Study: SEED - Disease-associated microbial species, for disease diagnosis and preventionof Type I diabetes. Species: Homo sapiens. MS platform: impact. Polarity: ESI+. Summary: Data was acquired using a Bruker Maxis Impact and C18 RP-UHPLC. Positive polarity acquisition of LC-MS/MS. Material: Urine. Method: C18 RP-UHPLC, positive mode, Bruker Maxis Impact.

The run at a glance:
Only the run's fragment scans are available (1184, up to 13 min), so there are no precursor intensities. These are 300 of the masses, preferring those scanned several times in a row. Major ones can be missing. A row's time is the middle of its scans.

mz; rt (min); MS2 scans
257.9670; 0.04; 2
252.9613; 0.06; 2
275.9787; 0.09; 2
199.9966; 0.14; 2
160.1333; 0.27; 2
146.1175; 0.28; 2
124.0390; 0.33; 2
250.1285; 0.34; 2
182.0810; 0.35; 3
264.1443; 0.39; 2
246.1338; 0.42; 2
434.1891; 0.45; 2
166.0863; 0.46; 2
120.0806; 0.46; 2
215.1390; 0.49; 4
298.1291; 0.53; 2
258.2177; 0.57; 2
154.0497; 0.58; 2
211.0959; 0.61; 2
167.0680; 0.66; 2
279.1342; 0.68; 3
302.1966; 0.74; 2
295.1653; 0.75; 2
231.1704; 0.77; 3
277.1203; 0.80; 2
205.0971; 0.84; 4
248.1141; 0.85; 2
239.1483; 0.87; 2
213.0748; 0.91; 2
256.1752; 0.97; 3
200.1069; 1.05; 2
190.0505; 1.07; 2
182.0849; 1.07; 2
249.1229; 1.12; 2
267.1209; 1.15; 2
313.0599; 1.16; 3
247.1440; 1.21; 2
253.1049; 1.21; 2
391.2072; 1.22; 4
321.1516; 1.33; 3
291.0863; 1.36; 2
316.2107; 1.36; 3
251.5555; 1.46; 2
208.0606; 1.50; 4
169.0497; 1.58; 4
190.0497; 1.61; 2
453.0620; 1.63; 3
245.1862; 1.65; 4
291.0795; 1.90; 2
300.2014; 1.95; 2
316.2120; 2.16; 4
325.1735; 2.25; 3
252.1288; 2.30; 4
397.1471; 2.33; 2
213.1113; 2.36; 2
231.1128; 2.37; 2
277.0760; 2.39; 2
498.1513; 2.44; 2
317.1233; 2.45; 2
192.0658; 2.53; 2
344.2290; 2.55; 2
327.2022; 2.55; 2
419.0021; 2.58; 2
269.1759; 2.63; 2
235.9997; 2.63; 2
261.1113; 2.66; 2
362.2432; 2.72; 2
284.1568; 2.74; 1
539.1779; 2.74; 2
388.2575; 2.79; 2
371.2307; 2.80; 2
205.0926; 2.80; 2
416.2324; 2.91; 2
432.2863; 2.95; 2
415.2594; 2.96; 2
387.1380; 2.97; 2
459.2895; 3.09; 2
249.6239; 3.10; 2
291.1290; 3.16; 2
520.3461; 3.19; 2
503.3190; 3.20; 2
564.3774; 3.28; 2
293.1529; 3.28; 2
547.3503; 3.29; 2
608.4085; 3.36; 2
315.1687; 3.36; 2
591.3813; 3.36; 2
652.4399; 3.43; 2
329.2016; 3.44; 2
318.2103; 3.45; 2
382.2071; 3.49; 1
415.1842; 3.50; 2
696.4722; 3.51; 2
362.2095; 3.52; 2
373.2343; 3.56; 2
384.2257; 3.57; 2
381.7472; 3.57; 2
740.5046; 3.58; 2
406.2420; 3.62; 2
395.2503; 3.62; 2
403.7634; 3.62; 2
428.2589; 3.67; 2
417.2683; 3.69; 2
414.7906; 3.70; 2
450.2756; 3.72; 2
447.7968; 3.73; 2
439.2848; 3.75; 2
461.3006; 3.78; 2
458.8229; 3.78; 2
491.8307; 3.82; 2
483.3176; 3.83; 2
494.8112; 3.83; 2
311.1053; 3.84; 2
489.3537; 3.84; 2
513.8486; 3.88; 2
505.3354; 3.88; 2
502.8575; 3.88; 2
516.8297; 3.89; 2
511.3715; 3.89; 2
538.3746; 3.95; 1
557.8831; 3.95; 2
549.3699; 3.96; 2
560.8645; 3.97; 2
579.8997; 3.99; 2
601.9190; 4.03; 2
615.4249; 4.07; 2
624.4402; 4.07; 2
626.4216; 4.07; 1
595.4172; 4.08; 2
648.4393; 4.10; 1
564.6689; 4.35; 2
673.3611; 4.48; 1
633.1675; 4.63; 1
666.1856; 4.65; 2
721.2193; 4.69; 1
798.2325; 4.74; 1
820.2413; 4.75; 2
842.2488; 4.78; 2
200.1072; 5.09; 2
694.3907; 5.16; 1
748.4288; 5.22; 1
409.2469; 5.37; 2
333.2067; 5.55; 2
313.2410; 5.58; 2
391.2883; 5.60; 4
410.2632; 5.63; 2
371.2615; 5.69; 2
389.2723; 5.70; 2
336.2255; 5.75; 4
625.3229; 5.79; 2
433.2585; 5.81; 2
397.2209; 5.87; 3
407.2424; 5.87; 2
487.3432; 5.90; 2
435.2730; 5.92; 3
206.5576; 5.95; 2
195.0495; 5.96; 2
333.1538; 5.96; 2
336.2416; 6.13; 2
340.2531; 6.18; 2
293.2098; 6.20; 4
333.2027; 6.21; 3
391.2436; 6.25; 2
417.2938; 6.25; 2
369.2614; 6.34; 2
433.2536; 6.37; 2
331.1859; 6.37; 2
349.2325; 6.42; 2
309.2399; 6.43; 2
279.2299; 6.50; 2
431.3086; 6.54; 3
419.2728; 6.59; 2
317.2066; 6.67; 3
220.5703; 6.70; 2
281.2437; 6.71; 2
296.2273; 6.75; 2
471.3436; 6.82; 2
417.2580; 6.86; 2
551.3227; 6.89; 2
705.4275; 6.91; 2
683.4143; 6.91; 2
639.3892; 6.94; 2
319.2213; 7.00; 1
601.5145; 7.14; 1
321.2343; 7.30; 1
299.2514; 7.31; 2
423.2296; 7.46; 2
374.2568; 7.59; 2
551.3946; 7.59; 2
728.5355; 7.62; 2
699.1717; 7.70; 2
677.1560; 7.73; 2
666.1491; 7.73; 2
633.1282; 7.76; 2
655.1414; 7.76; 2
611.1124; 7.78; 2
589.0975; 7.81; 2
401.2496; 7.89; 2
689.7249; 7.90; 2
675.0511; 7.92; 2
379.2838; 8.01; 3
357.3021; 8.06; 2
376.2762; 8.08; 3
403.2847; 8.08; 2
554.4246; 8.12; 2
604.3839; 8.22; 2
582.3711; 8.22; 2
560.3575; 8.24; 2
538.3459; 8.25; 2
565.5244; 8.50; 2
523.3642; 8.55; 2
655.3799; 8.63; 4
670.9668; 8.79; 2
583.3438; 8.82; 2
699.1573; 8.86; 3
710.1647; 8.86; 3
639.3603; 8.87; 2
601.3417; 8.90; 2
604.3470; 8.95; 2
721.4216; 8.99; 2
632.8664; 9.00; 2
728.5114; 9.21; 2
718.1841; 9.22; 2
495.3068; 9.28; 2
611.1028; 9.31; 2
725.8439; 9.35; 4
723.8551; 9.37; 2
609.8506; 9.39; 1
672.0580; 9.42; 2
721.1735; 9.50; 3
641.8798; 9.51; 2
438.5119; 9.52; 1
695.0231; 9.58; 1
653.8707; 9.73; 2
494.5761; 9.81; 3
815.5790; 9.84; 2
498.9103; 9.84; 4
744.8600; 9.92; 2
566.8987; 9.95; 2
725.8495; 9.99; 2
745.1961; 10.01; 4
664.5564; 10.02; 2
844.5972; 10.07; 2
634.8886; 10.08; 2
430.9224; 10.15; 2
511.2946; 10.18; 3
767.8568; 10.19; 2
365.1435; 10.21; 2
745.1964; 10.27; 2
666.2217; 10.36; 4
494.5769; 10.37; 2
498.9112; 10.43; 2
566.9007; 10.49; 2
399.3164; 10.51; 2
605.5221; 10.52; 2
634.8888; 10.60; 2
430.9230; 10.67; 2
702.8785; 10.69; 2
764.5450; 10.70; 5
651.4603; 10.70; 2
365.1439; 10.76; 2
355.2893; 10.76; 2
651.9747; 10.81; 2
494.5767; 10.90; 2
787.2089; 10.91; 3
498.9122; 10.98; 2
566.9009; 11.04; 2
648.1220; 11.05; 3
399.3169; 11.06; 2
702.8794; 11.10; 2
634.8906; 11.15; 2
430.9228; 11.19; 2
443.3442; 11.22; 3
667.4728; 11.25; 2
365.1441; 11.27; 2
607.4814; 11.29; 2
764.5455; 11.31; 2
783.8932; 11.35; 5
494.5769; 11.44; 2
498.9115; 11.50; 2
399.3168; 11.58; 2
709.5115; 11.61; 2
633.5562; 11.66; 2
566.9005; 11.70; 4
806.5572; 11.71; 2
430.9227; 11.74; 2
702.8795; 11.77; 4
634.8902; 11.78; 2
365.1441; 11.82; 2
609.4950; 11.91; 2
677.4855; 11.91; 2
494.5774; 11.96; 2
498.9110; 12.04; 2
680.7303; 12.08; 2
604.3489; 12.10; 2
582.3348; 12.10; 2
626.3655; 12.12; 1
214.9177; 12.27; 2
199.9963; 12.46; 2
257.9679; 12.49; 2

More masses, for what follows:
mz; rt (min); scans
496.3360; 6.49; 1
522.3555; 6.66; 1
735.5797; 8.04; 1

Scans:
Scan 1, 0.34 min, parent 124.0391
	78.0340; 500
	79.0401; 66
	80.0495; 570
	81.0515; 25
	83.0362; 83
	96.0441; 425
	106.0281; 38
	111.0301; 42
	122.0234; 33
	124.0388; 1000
Putatively nicotinic acid (C6H5NO2, [M+H]+): O=C(O)c1cccnc1 The spectrum does not separate it from Isonicotinic acid (O=C(O)c1ccncc1).
Peaks: m/z 78.0340 C5H4N+; m/z 80.0495 C5H6N+; m/z 96.0441 C5H6NO+; m/z 106.0281 C6H4NO+; m/z 124.0388 precursor

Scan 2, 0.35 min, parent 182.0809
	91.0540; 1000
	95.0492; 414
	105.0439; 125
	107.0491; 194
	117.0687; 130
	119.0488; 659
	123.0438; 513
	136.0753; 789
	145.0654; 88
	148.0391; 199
C9H11NO3, [M+H]+: Tyrosine or an isomer (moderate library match). NC(Cc1ccc(O)cc1)C(=O)O.
Peaks: m/z 91.0540 C7H7+; m/z 95.0492 C6H7O+; m/z 107.0491 C7H7O+; m/z 119.0488 C8H7O+; m/z 123.0438 C7H7O2+; m/z 136.0753 C8H10NO+

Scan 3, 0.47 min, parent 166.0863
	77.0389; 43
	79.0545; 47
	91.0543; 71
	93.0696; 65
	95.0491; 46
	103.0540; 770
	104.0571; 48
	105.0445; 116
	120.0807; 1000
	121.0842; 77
[M+H]+, C9H11NO2, NC(Cc1ccccc1)C(=O)O, Phenylalanine [level 2].
Peaks: m/z 79.0545 C6H7+ (*c1ccccc1); m/z 91.0543 C7H7+ benzyl/tropylium; m/z 93.0696 C7H9+ (*Cc1ccccc1); m/z 95.0491 C6H7O+; m/z 103.0540 C8H7+; m/z 120.0807 C8H10N+ phenylalanine immonium

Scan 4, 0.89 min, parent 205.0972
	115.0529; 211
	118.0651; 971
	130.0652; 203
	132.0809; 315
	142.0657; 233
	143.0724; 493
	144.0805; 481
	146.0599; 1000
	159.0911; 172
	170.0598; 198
[M+H]+, C11H12N2O2, NC(Cc1c[nH]c2ccccc12)C(=O)O, Tryptophan [level 2].
Peaks: m/z 115.0529 C9H7+; m/z 118.0651 C8H8N+ (*c1c[nH]c2ccccc12); m/z 130.0652 C9H8N+ indolylmethyl (quinolinium); m/z 132.0809 C9H10N+ (*Cc1c[nH]c2ccccc12); m/z 142.0657 C10H8N+; m/z 144.0805 C10H10N+; m/z 146.0599 C9H8NO+; m/z 159.0911 C10H11N2+ tryptophan immonium; m/z 170.0598 C11H8NO+

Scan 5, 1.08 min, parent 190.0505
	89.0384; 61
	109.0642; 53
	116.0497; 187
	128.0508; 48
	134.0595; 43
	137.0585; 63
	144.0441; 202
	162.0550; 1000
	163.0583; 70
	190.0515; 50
C10H7NO3, [M+H]+: Kynurenic acid or an isomer (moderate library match). c1c(C(=O)O)[nH]c2ccccc2c1=O Could also be 1-oxo-1,2-dihydroisoquinoline-3-carboxylic acid (O=C(O)c1cc2ccccc2c(=O)[nH]1).
Peaks: m/z 89.0384 C7H5+; m/z 116.0497 C8H6N+; m/z 134.0595 C8H8NO+; m/z 144.0441 C9H6NO+; m/z 162.0550 C9H8NO2+; m/z 190.0515 precursor

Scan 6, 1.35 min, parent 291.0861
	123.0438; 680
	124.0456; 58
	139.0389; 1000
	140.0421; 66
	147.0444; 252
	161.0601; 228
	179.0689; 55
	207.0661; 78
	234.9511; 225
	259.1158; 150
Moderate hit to epicatechin, Oc1cc(O)c2c(c1)OC(c1ccc(O)c(O)c1)C(O)C2; C15H14O6 as [M+H]+. The formula is firmer than the structure. The isomer 3`,4,4`,5,7-Pentahydroxyflavan (Oc1cc(O)c2c(c1)OC(c1ccc(O)c(O)c1)CC2O) fits about as well.
Peaks: m/z 123.0438 C7H7O2+; m/z 139.0389 C7H7O3+; m/z 147.0444 C9H7O2+; m/z 161.0601 C10H9O2+; m/z 179.0689 C10H11O3+; m/z 207.0661 C11H11O4+

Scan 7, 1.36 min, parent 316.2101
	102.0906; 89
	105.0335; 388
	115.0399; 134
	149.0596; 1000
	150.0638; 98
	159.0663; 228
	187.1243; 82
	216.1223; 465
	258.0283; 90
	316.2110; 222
Tentatively COC(=O)CCC(=O)OCCN1C(C)(C)CC(O)CC1(C)C or a related isomer (C16H29NO5, [M+H]+). Estimated probability 0.52.
Peaks: m/z 102.0906 C5H12NO+; m/z 105.0335 C7H5O+; m/z 115.0399 C5H7O3+; m/z 149.0596 C9H9O2+; m/z 159.0663 C7H11O4+; m/z 216.1223 C10H18NO4+; m/z 316.2110 precursor
Chance of each structure for C16H29NO5 [M+H]+: COC(=O)CCC(=O)OCCN1C(C)(C)CC(O)CC1(C)C (0.41); C=C(CC(=O)OC)OOCCN1C(C)(C)CC(O)CC1(C)C (0.07); COC(=O)CCC(=O)OCCN1C(C)(C)CCC(O)C1(C)C (0.05); other (0.47)

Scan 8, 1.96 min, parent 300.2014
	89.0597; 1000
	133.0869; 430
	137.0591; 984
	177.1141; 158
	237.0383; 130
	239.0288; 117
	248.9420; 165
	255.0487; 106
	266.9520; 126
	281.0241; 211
[M+NH4]+ of C12H26O7, probably Hexaethylene glycol, OCCOCCOCCOCCOCCOCCO. This scan alone may not settle the call. Estimated probability 0.78.
Peaks: m/z 89.0597 C4H9O2+ (*CCOCCO); m/z 133.0869 C6H13O3+ (*CCOCCOCCO); m/z 137.0591 C8H9O2+
Chance of each structure for C12H26O7 [M+NH4]+: Hexaethylene glycol, OCCOCCOCCOCCOCCOCCO (0.78); other (0.22)

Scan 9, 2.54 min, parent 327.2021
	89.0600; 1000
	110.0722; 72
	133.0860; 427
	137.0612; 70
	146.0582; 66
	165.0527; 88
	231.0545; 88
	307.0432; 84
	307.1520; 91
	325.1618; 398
[M+H]+ of C14H30O8; best candidate, uncertain: heptaethylene glycol, OCCOCCOCCOCCOCCOCCOCCO. Estimated probability 0.69.
Peaks: m/z 89.0600 C4H9O2+; m/z 133.0860 C6H13O3+; m/z 137.0612 C8H9O2+; m/z 165.0527 C9H9O3+
Chance of each structure for C14H30O8 [M+H]+: heptaethylene glycol, OCCOCCOCCOCCOCCOCCOCCO (0.69); other (0.31)

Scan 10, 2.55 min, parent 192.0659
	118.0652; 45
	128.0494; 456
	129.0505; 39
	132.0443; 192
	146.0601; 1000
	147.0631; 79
Neutral formula C10H9NO3 ([M+H]+); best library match (2-oxo-2,3-dihydro-1H-indol-3-yl)acetic acid, SMILES O=C(O)CC1C(O)=Nc2ccccc21. Alternative with the same formula: 2-oxo-1,2,3,4-tetrahydroquinoline-4-carboxylic acid (O=C1CC(C(=O)O)c2ccccc2N1).
Peaks: m/z 118.0652 C8H8N+; m/z 128.0494 C9H6N+; m/z 132.0443 C8H6NO+; m/z 146.0601 C9H8NO+

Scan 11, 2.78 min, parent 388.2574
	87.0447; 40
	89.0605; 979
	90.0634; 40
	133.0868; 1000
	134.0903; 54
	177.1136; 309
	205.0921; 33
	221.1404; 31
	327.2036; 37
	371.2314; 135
[M+NH4]+ of C16H34O9: Octaethylene glycol, OCCOCCOCCOCCOCCOCCOCCOCCO. Estimated probability 0.93.
Peaks: m/z 89.0605 C4H9O2+ (*CCOCCO); m/z 133.0868 C6H13O3+ (*CCOCCOCCO); m/z 177.1136 C8H17O4+ (*CCOCCOCCOCCO); m/z 371.2314 C16H35O9+
Chance of each structure for C16H34O9 [M+NH4]+: Octaethylene glycol, OCCOCCOCCOCCOCCOCCOCCOCCO (0.93); other (0.07)

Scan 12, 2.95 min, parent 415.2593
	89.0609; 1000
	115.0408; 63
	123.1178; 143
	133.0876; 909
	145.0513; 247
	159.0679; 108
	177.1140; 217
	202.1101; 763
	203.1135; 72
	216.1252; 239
[M+H]+ of C18H38O10, probably Nonaethylene glycol, OCCOCCOCCOCCOCCOCCOCCOCCOCCO. Estimated probability 0.78.
Peaks: m/z 89.0609 C4H9O2+ (*CCOCCO); m/z 115.0408 C5H7O3+; m/z 123.1178 C9H15+; m/z 133.0876 C6H13O3+ (*CCOCCOCCO); m/z 145.0513 C6H9O4+; m/z 177.1140 C8H17O4+ (*CCOCCOCCOCCO)
Chance of each structure for C18H38O10 [M+H]+: Nonaethylene glycol, OCCOCCOCCOCCOCCOCCOCCOCCOCCO (0.78); other (0.22)

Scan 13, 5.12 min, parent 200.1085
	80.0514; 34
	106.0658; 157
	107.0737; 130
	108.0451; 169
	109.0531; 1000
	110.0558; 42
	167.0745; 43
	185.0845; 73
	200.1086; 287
Tentatively 3-(4-methylanilino)phenol, Cc1ccc(Nc2cccc(O)c2)cc1 or a related isomer (C13H13NO, [M+H]+). Estimated probability 0.51. Class: Benzene and substituted derivatives.
Peaks: m/z 106.0658 C7H8N+; m/z 108.0451 C6H6NO+; m/z 200.1086 precursor

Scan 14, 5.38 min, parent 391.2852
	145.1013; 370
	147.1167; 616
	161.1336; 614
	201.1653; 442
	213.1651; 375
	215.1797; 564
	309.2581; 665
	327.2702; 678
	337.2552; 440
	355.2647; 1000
Level 2: 12-Ketolithocholic acid | C24H38O4 | [M+H]+ | CC(CCC(=O)O)C1CCC2C3CCC4CC(O)CCC4(C)C3CC(=O)C12C.
Peaks: m/z 145.1013 C11H13+; m/z 147.1167 C11H15+; m/z 161.1336 C12H17+; m/z 201.1653 C15H21+; m/z 213.1651 C16H21+; m/z 215.1797 C16H23+; m/z 309.2581 C23H33+; m/z 327.2702 C23H35O+; m/z 337.2552 C24H33O+; m/z 355.2647 C24H35O2+

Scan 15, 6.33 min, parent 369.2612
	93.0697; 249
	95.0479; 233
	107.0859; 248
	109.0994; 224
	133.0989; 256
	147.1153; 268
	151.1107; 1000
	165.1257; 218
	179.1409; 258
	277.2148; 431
Probably MG 18:3;O, C21H36O5, as [M+H]+. Estimated probability 0.72.
Peaks: m/z 93.0697 C7H9+; m/z 95.0479 C6H7O+; m/z 107.0859 C8H11+; m/z 109.0994 C8H13+; m/z 147.1153 C11H15+; m/z 151.1107 C10H15O+; m/z 165.1257 C11H17O+; m/z 179.1409 C12H19O+; m/z 277.2148 C18H29O2+

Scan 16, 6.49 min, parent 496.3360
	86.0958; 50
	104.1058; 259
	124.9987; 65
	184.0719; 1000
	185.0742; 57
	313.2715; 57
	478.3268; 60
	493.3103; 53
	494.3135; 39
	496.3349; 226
Lipid LPC 16:0 (C24H50NO7P, [M+H]+), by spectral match. Branching and the place of the chain on the backbone are not determined.
Peaks: m/z 86.0958 C5H12N+; m/z 104.1058 C5H14NO+; m/z 124.9987 C2H6O4P+; m/z 184.0719 C5H15NO4P+; m/z 313.2715 C19H37O3+; m/z 478.3268 C24H49NO6P+; m/z 496.3349 precursor

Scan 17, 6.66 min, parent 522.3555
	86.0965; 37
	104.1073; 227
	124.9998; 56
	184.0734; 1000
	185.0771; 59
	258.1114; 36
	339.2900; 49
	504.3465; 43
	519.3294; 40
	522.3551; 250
Lipid: LPC 18:1 (C26H52NO7P, [M+H]+).
Peaks: m/z 104.1073 C5H14NO+; m/z 124.9998 C2H6O4P+; m/z 184.0734 C5H15NO4P+; m/z 339.2900 C21H39O3+; m/z 504.3465 C26H51NO6P+; m/z 522.3551 precursor

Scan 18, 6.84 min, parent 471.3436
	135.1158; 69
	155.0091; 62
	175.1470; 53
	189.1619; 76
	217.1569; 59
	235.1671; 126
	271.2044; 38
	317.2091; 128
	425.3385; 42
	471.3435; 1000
[M+H]+ of C30H46O4, probably enoxolone, CC1(C(=O)O)CCC2(C)CCC3(C)C(=CC(=O)C4C5(C)CCC(O)C(C)(C)C5CCC43C)C2C1. Estimated probability 0.86.
Peaks: m/z 135.1158 C10H15+; m/z 175.1470 C13H19+; m/z 189.1619 C14H21+; m/z 217.1569 C15H21O+; m/z 235.1671 C15H23O2+; m/z 271.2044 C19H27O+; m/z 317.2091 C20H29O3+; m/z 425.3385 C29H45O2+; m/z 471.3435 precursor
Chance of each structure for C30H46O4 [M+H]+: enoxolone, CC1(C(=O)O)CCC2(C)CCC3(C)C(=CC(=O)C4C5(C)CCC(O)C(C)(C)C5CCC43C)C2C1 (0.86); other (0.14)

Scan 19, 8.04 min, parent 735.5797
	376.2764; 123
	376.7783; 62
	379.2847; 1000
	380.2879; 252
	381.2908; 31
Probably MG 18:1, C21H40O4, as [2M+Na]+. Another ion of the same compound would help confirm this. Estimated probability 0.83.

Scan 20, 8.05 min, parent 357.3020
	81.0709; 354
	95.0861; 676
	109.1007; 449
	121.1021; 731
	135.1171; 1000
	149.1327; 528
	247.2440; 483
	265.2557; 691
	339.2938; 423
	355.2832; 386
Appears at about the same time as scan 19, and together they fit one molecule, C21H40O4, as [2M+Na]+ there and [M+H]+ here. Level 3: C21H40O4 | [M+H]+ | MG 18:1 or isomer.
Peaks: m/z 81.0709 C6H9+; m/z 95.0861 C7H11+; m/z 109.1007 C8H13+; m/z 121.1021 C9H13+; m/z 135.1171 C10H15+; m/z 149.1327 C11H17+; m/z 247.2440 C18H31+; m/z 265.2557 C18H33O+

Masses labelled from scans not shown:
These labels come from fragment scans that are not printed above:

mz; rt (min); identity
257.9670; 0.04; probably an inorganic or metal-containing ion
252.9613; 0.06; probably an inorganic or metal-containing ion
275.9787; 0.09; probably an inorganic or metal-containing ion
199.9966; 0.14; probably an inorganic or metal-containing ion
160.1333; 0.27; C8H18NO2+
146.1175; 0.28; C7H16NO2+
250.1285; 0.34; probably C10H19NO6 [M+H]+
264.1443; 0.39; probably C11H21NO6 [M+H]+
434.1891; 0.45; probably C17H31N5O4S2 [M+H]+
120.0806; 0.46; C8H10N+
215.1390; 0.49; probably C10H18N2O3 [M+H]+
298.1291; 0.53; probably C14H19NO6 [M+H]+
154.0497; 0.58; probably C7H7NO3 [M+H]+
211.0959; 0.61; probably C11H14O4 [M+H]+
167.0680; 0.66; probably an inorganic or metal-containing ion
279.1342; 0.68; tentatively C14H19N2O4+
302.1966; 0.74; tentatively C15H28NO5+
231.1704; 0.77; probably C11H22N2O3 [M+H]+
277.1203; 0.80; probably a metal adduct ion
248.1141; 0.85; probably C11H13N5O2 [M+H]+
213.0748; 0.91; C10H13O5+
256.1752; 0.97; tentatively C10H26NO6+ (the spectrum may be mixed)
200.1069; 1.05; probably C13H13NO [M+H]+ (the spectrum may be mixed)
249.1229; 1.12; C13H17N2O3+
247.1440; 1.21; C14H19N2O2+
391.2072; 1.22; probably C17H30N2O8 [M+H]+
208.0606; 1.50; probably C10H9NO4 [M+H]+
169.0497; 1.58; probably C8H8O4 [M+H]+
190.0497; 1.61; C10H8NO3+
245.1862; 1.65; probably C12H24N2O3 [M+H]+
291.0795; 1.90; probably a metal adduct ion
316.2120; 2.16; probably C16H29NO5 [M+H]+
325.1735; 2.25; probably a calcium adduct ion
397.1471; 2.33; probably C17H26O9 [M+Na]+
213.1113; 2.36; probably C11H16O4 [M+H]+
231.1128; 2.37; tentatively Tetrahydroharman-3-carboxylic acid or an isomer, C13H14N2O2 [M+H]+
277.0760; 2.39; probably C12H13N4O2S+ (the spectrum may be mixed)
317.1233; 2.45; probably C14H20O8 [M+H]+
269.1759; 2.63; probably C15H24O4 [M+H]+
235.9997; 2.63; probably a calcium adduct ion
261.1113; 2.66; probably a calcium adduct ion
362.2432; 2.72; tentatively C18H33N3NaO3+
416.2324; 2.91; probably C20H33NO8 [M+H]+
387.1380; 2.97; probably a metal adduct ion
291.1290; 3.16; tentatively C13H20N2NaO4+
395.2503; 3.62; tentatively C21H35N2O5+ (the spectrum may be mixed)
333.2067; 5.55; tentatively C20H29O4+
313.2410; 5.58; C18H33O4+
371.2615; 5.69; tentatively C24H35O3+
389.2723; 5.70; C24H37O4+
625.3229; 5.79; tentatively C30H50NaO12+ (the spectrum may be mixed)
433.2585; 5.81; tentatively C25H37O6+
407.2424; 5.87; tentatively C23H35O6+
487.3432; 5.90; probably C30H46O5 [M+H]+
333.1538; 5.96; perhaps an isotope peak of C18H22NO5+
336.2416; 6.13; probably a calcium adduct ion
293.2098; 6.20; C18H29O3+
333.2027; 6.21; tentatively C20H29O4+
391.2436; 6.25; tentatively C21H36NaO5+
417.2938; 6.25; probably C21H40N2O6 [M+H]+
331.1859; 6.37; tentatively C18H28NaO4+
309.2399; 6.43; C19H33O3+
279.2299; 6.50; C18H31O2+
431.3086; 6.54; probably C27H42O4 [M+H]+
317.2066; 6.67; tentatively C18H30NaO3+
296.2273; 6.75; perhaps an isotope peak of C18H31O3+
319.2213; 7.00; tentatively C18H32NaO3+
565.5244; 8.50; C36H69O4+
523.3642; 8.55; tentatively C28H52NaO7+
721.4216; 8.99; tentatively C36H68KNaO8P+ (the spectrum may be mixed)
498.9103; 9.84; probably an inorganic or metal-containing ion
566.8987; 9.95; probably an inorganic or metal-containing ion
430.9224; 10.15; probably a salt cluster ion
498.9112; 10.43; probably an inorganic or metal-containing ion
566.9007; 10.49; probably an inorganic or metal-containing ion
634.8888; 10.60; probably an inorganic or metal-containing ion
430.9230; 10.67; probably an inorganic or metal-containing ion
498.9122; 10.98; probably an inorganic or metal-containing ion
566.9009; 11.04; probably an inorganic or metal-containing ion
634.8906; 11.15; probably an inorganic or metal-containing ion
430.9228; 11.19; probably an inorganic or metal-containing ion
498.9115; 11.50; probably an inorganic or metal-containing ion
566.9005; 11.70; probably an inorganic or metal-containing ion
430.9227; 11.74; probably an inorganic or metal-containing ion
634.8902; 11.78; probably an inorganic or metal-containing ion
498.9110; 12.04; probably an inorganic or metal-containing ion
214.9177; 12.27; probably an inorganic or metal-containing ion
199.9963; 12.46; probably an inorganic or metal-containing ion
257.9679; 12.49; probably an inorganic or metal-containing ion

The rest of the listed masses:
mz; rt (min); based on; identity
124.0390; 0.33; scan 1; putatively nicotinic acid or an isomer, C6H5NO2 [M+H]+
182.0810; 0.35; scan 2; tentatively Tyrosine or an isomer, C9H11NO3 [M+H]+
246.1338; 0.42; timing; probably [M+H-H2O]+ of the molecule that gives 264.1443 (C11H21NO6)
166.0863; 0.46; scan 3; putatively Phenylalanine, C9H11NO2 [M+H]+
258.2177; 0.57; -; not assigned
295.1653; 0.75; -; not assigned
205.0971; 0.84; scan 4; putatively Tryptophan, C11H12N2O2 [M+H]+
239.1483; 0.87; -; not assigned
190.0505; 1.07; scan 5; tentatively Kynurenic acid or an isomer, C10H7NO3 [M+H]+
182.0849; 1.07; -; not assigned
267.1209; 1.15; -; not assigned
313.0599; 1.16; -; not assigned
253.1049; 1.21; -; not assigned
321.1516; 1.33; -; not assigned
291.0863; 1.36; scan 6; tentatively epicatechin or an isomer, C15H14O6 [M+H]+
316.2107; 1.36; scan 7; tentatively COC(=O)CCC(=O)OCCN1C(C)(C)CC(O)CC1(C)C or an isomer, C16H29NO5 [M+H]+, usually a lab contaminant
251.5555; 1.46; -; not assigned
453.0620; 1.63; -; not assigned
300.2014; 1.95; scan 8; likely Hexaethylene glycol, C12H26O7 [M+NH4]+, usually a lab contaminant
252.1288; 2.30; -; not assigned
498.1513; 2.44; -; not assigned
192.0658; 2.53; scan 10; putatively (2-oxo-2,3-dihydro-1H-indol-3-yl)acetic acid or an isomer, C10H9NO3 [M+H]+
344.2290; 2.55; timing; probably [M+NH4]+ of the molecule that gives 327.2022 (tentatively heptaethylene glycol), usually a lab contaminant
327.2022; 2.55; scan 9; tentatively heptaethylene glycol, C14H30O8 [M+H]+, usually a lab contaminant
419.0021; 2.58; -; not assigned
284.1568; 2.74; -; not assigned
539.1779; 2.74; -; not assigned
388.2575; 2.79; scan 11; Octaethylene glycol, C16H34O9 [M+NH4]+, usually a lab contaminant
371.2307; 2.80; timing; probably [M+H]+ of the molecule that gives 388.2575 (Octaethylene glycol), usually a lab contaminant
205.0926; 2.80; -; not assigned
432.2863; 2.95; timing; probably [M+NH4]+ of the molecule that gives 415.2594 (likely Nonaethylene glycol), usually a lab contaminant
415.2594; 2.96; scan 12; likely Nonaethylene glycol, C18H38O10 [M+H]+, usually a lab contaminant
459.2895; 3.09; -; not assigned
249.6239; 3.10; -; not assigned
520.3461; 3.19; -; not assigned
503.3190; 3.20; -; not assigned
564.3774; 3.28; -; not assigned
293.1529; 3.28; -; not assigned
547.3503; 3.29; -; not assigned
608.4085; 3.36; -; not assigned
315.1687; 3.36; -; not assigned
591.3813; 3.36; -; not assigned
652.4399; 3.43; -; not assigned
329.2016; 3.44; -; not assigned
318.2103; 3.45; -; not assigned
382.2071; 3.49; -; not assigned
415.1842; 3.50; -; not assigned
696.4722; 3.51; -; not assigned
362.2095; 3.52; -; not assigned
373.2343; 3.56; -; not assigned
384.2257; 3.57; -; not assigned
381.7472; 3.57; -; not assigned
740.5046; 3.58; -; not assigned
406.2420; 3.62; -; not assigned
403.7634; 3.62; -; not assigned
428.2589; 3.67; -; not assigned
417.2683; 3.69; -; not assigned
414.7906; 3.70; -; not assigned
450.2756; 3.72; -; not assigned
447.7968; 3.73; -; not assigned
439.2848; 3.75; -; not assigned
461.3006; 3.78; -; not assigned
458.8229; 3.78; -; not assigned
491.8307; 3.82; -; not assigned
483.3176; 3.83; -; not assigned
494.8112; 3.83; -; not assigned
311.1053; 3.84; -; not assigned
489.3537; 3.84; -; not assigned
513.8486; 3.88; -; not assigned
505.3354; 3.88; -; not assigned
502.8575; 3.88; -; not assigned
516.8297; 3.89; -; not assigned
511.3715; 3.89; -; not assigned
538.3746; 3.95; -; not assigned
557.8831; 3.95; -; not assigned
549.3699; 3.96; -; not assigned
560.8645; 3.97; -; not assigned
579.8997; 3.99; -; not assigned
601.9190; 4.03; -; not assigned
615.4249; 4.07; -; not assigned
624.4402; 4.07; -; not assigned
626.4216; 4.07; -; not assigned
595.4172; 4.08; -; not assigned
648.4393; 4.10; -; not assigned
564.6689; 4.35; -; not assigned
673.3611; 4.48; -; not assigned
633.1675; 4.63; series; probably a PEG-type polymer or detergent, one of a series with steps of C2H4O
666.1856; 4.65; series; probably a PEG-type polymer or detergent, one of a series with steps of C2H4O
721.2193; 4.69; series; probably a PEG-type polymer or detergent, one of a series with steps of C2H4O
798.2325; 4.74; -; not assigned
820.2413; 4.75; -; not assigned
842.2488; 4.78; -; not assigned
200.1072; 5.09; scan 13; tentatively 3-(4-methylanilino)phenol or an isomer, C13H13NO [M+H]+
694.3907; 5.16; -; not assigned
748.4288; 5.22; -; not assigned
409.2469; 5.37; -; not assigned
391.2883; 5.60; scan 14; putatively 12-Ketolithocholic acid, C24H38O4 [M+H]+
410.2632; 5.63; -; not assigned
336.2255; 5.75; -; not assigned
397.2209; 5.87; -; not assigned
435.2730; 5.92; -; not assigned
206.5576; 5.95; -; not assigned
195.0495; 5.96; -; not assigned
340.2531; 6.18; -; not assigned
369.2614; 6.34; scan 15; likely MG 18:3;O, C21H36O5 [M+H]+
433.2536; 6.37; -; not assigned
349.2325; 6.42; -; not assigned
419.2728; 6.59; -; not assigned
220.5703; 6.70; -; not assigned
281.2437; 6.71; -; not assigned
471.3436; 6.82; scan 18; likely enoxolone, C30H46O4 [M+H]+
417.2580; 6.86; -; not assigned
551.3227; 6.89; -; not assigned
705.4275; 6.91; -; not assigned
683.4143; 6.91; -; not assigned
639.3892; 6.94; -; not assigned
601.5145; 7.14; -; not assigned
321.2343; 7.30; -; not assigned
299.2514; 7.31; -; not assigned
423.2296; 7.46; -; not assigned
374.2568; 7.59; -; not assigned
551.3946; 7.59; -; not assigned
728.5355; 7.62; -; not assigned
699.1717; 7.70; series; probably a PEG-type polymer or detergent, one of a series with steps of C2H4O
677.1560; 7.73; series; probably a PEG-type polymer or detergent, one of a series with steps of C2H4O
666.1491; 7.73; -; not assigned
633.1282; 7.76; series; probably a PEG-type polymer or detergent, one of a series with steps of C2H4O
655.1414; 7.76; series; probably a PEG-type polymer or detergent, one of a series with steps of C2H4O
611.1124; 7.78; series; probably a PEG-type polymer or detergent, one of a series with steps of C2H4O
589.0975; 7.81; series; probably a PEG-type polymer or detergent, one of a series with steps of C2H4O
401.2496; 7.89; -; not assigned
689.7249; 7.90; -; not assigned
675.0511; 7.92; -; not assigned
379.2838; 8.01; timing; probably [M+Na]+ of the molecule that gives 735.5797 (likely MG 18:1)
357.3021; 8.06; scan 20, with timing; probably [M+H]+ of the molecule that gives 735.5797 (likely MG 18:1)
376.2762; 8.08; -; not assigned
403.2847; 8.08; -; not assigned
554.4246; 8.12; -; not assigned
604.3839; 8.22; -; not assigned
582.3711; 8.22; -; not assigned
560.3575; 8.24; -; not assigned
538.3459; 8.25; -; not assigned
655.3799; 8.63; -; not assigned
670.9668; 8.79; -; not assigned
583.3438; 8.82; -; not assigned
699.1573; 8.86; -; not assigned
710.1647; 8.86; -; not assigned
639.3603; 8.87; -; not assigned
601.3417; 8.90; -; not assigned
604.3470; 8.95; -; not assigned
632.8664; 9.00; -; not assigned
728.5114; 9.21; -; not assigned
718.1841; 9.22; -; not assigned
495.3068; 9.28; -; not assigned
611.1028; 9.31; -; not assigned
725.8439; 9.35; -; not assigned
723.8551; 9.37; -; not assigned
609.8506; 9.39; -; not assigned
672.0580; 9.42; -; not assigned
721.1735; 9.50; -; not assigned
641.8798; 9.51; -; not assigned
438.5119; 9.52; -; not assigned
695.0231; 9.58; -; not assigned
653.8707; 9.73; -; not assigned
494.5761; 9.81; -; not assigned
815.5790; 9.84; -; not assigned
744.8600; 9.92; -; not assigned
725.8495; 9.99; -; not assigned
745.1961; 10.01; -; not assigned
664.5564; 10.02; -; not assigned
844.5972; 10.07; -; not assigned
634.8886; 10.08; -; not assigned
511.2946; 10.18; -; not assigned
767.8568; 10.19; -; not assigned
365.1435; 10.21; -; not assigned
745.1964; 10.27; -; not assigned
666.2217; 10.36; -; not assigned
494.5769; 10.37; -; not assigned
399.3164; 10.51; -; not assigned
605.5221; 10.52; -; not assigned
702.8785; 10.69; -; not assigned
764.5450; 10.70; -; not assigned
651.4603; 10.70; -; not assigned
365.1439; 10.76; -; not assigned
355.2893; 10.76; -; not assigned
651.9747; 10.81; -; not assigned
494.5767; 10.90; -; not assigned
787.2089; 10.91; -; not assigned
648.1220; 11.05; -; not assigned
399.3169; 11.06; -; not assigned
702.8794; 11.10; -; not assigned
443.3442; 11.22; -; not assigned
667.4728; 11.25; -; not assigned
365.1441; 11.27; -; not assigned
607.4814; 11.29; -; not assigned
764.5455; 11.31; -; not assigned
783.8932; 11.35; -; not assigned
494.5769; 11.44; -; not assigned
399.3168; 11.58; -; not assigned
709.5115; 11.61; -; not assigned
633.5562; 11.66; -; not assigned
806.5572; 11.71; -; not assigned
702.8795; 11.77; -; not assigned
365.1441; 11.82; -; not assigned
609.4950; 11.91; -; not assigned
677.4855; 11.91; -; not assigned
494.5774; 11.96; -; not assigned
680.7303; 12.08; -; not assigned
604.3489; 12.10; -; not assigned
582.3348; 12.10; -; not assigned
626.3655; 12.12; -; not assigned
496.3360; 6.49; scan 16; putatively LPC 16:0, C24H50NO7P [M+H]+
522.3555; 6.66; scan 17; LPC 18:1, C26H52NO7P [M+H]+
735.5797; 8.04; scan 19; likely MG 18:1, C21H40O4 [2M+Na]+

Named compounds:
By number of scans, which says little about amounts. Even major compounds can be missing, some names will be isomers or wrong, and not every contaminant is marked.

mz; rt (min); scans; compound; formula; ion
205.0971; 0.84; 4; putatively Tryptophan; C11H12N2O2; [M+H]+
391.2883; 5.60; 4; putatively 12-Ketolithocholic acid; C24H38O4; [M+H]+
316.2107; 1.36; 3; tentatively COC(=O)CCC(=O)OCCN1C(C)(C)CC(O)CC1(C)C or an isomer, usually a lab contaminant; C16H29NO5; [M+H]+
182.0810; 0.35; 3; tentatively Tyrosine or an isomer; C9H11NO3; [M+H]+
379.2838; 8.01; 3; likely MG 18:1; C21H40O4; probably [M+Na]+
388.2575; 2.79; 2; Octaethylene glycol, usually a lab contaminant; C16H34O9; [M+NH4]+
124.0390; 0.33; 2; putatively nicotinic acid or an isomer; C6H5NO2; [M+H]+
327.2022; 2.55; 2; tentatively heptaethylene glycol, usually a lab contaminant; C14H30O8; [M+H]+
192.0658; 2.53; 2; putatively (2-oxo-2,3-dihydro-1H-indol-3-yl)acetic acid or an isomer; C10H9NO3; [M+H]+
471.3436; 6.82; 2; likely enoxolone; C30H46O4; [M+H]+
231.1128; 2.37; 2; tentatively Tetrahydroharman-3-carboxylic acid or an isomer; C13H14N2O2; [M+H]+
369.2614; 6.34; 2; likely MG 18:3;O; C21H36O5; [M+H]+
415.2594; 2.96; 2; likely Nonaethylene glycol, usually a lab contaminant; C18H38O10; [M+H]+
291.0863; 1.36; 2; tentatively epicatechin or an isomer; C15H14O6; [M+H]+
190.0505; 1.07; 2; tentatively Kynurenic acid or an isomer; C10H7NO3; [M+H]+
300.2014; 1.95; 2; likely Hexaethylene glycol, usually a lab contaminant; C12H26O7; [M+NH4]+
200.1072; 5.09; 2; tentatively 3-(4-methylanilino)phenol or an isomer; C13H13NO; [M+H]+
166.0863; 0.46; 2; putatively Phenylalanine; C9H11NO2; [M+H]+
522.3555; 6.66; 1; LPC 18:1; C26H52NO7P; [M+H]+
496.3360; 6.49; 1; putatively LPC 16:0; C24H50NO7P; [M+H]+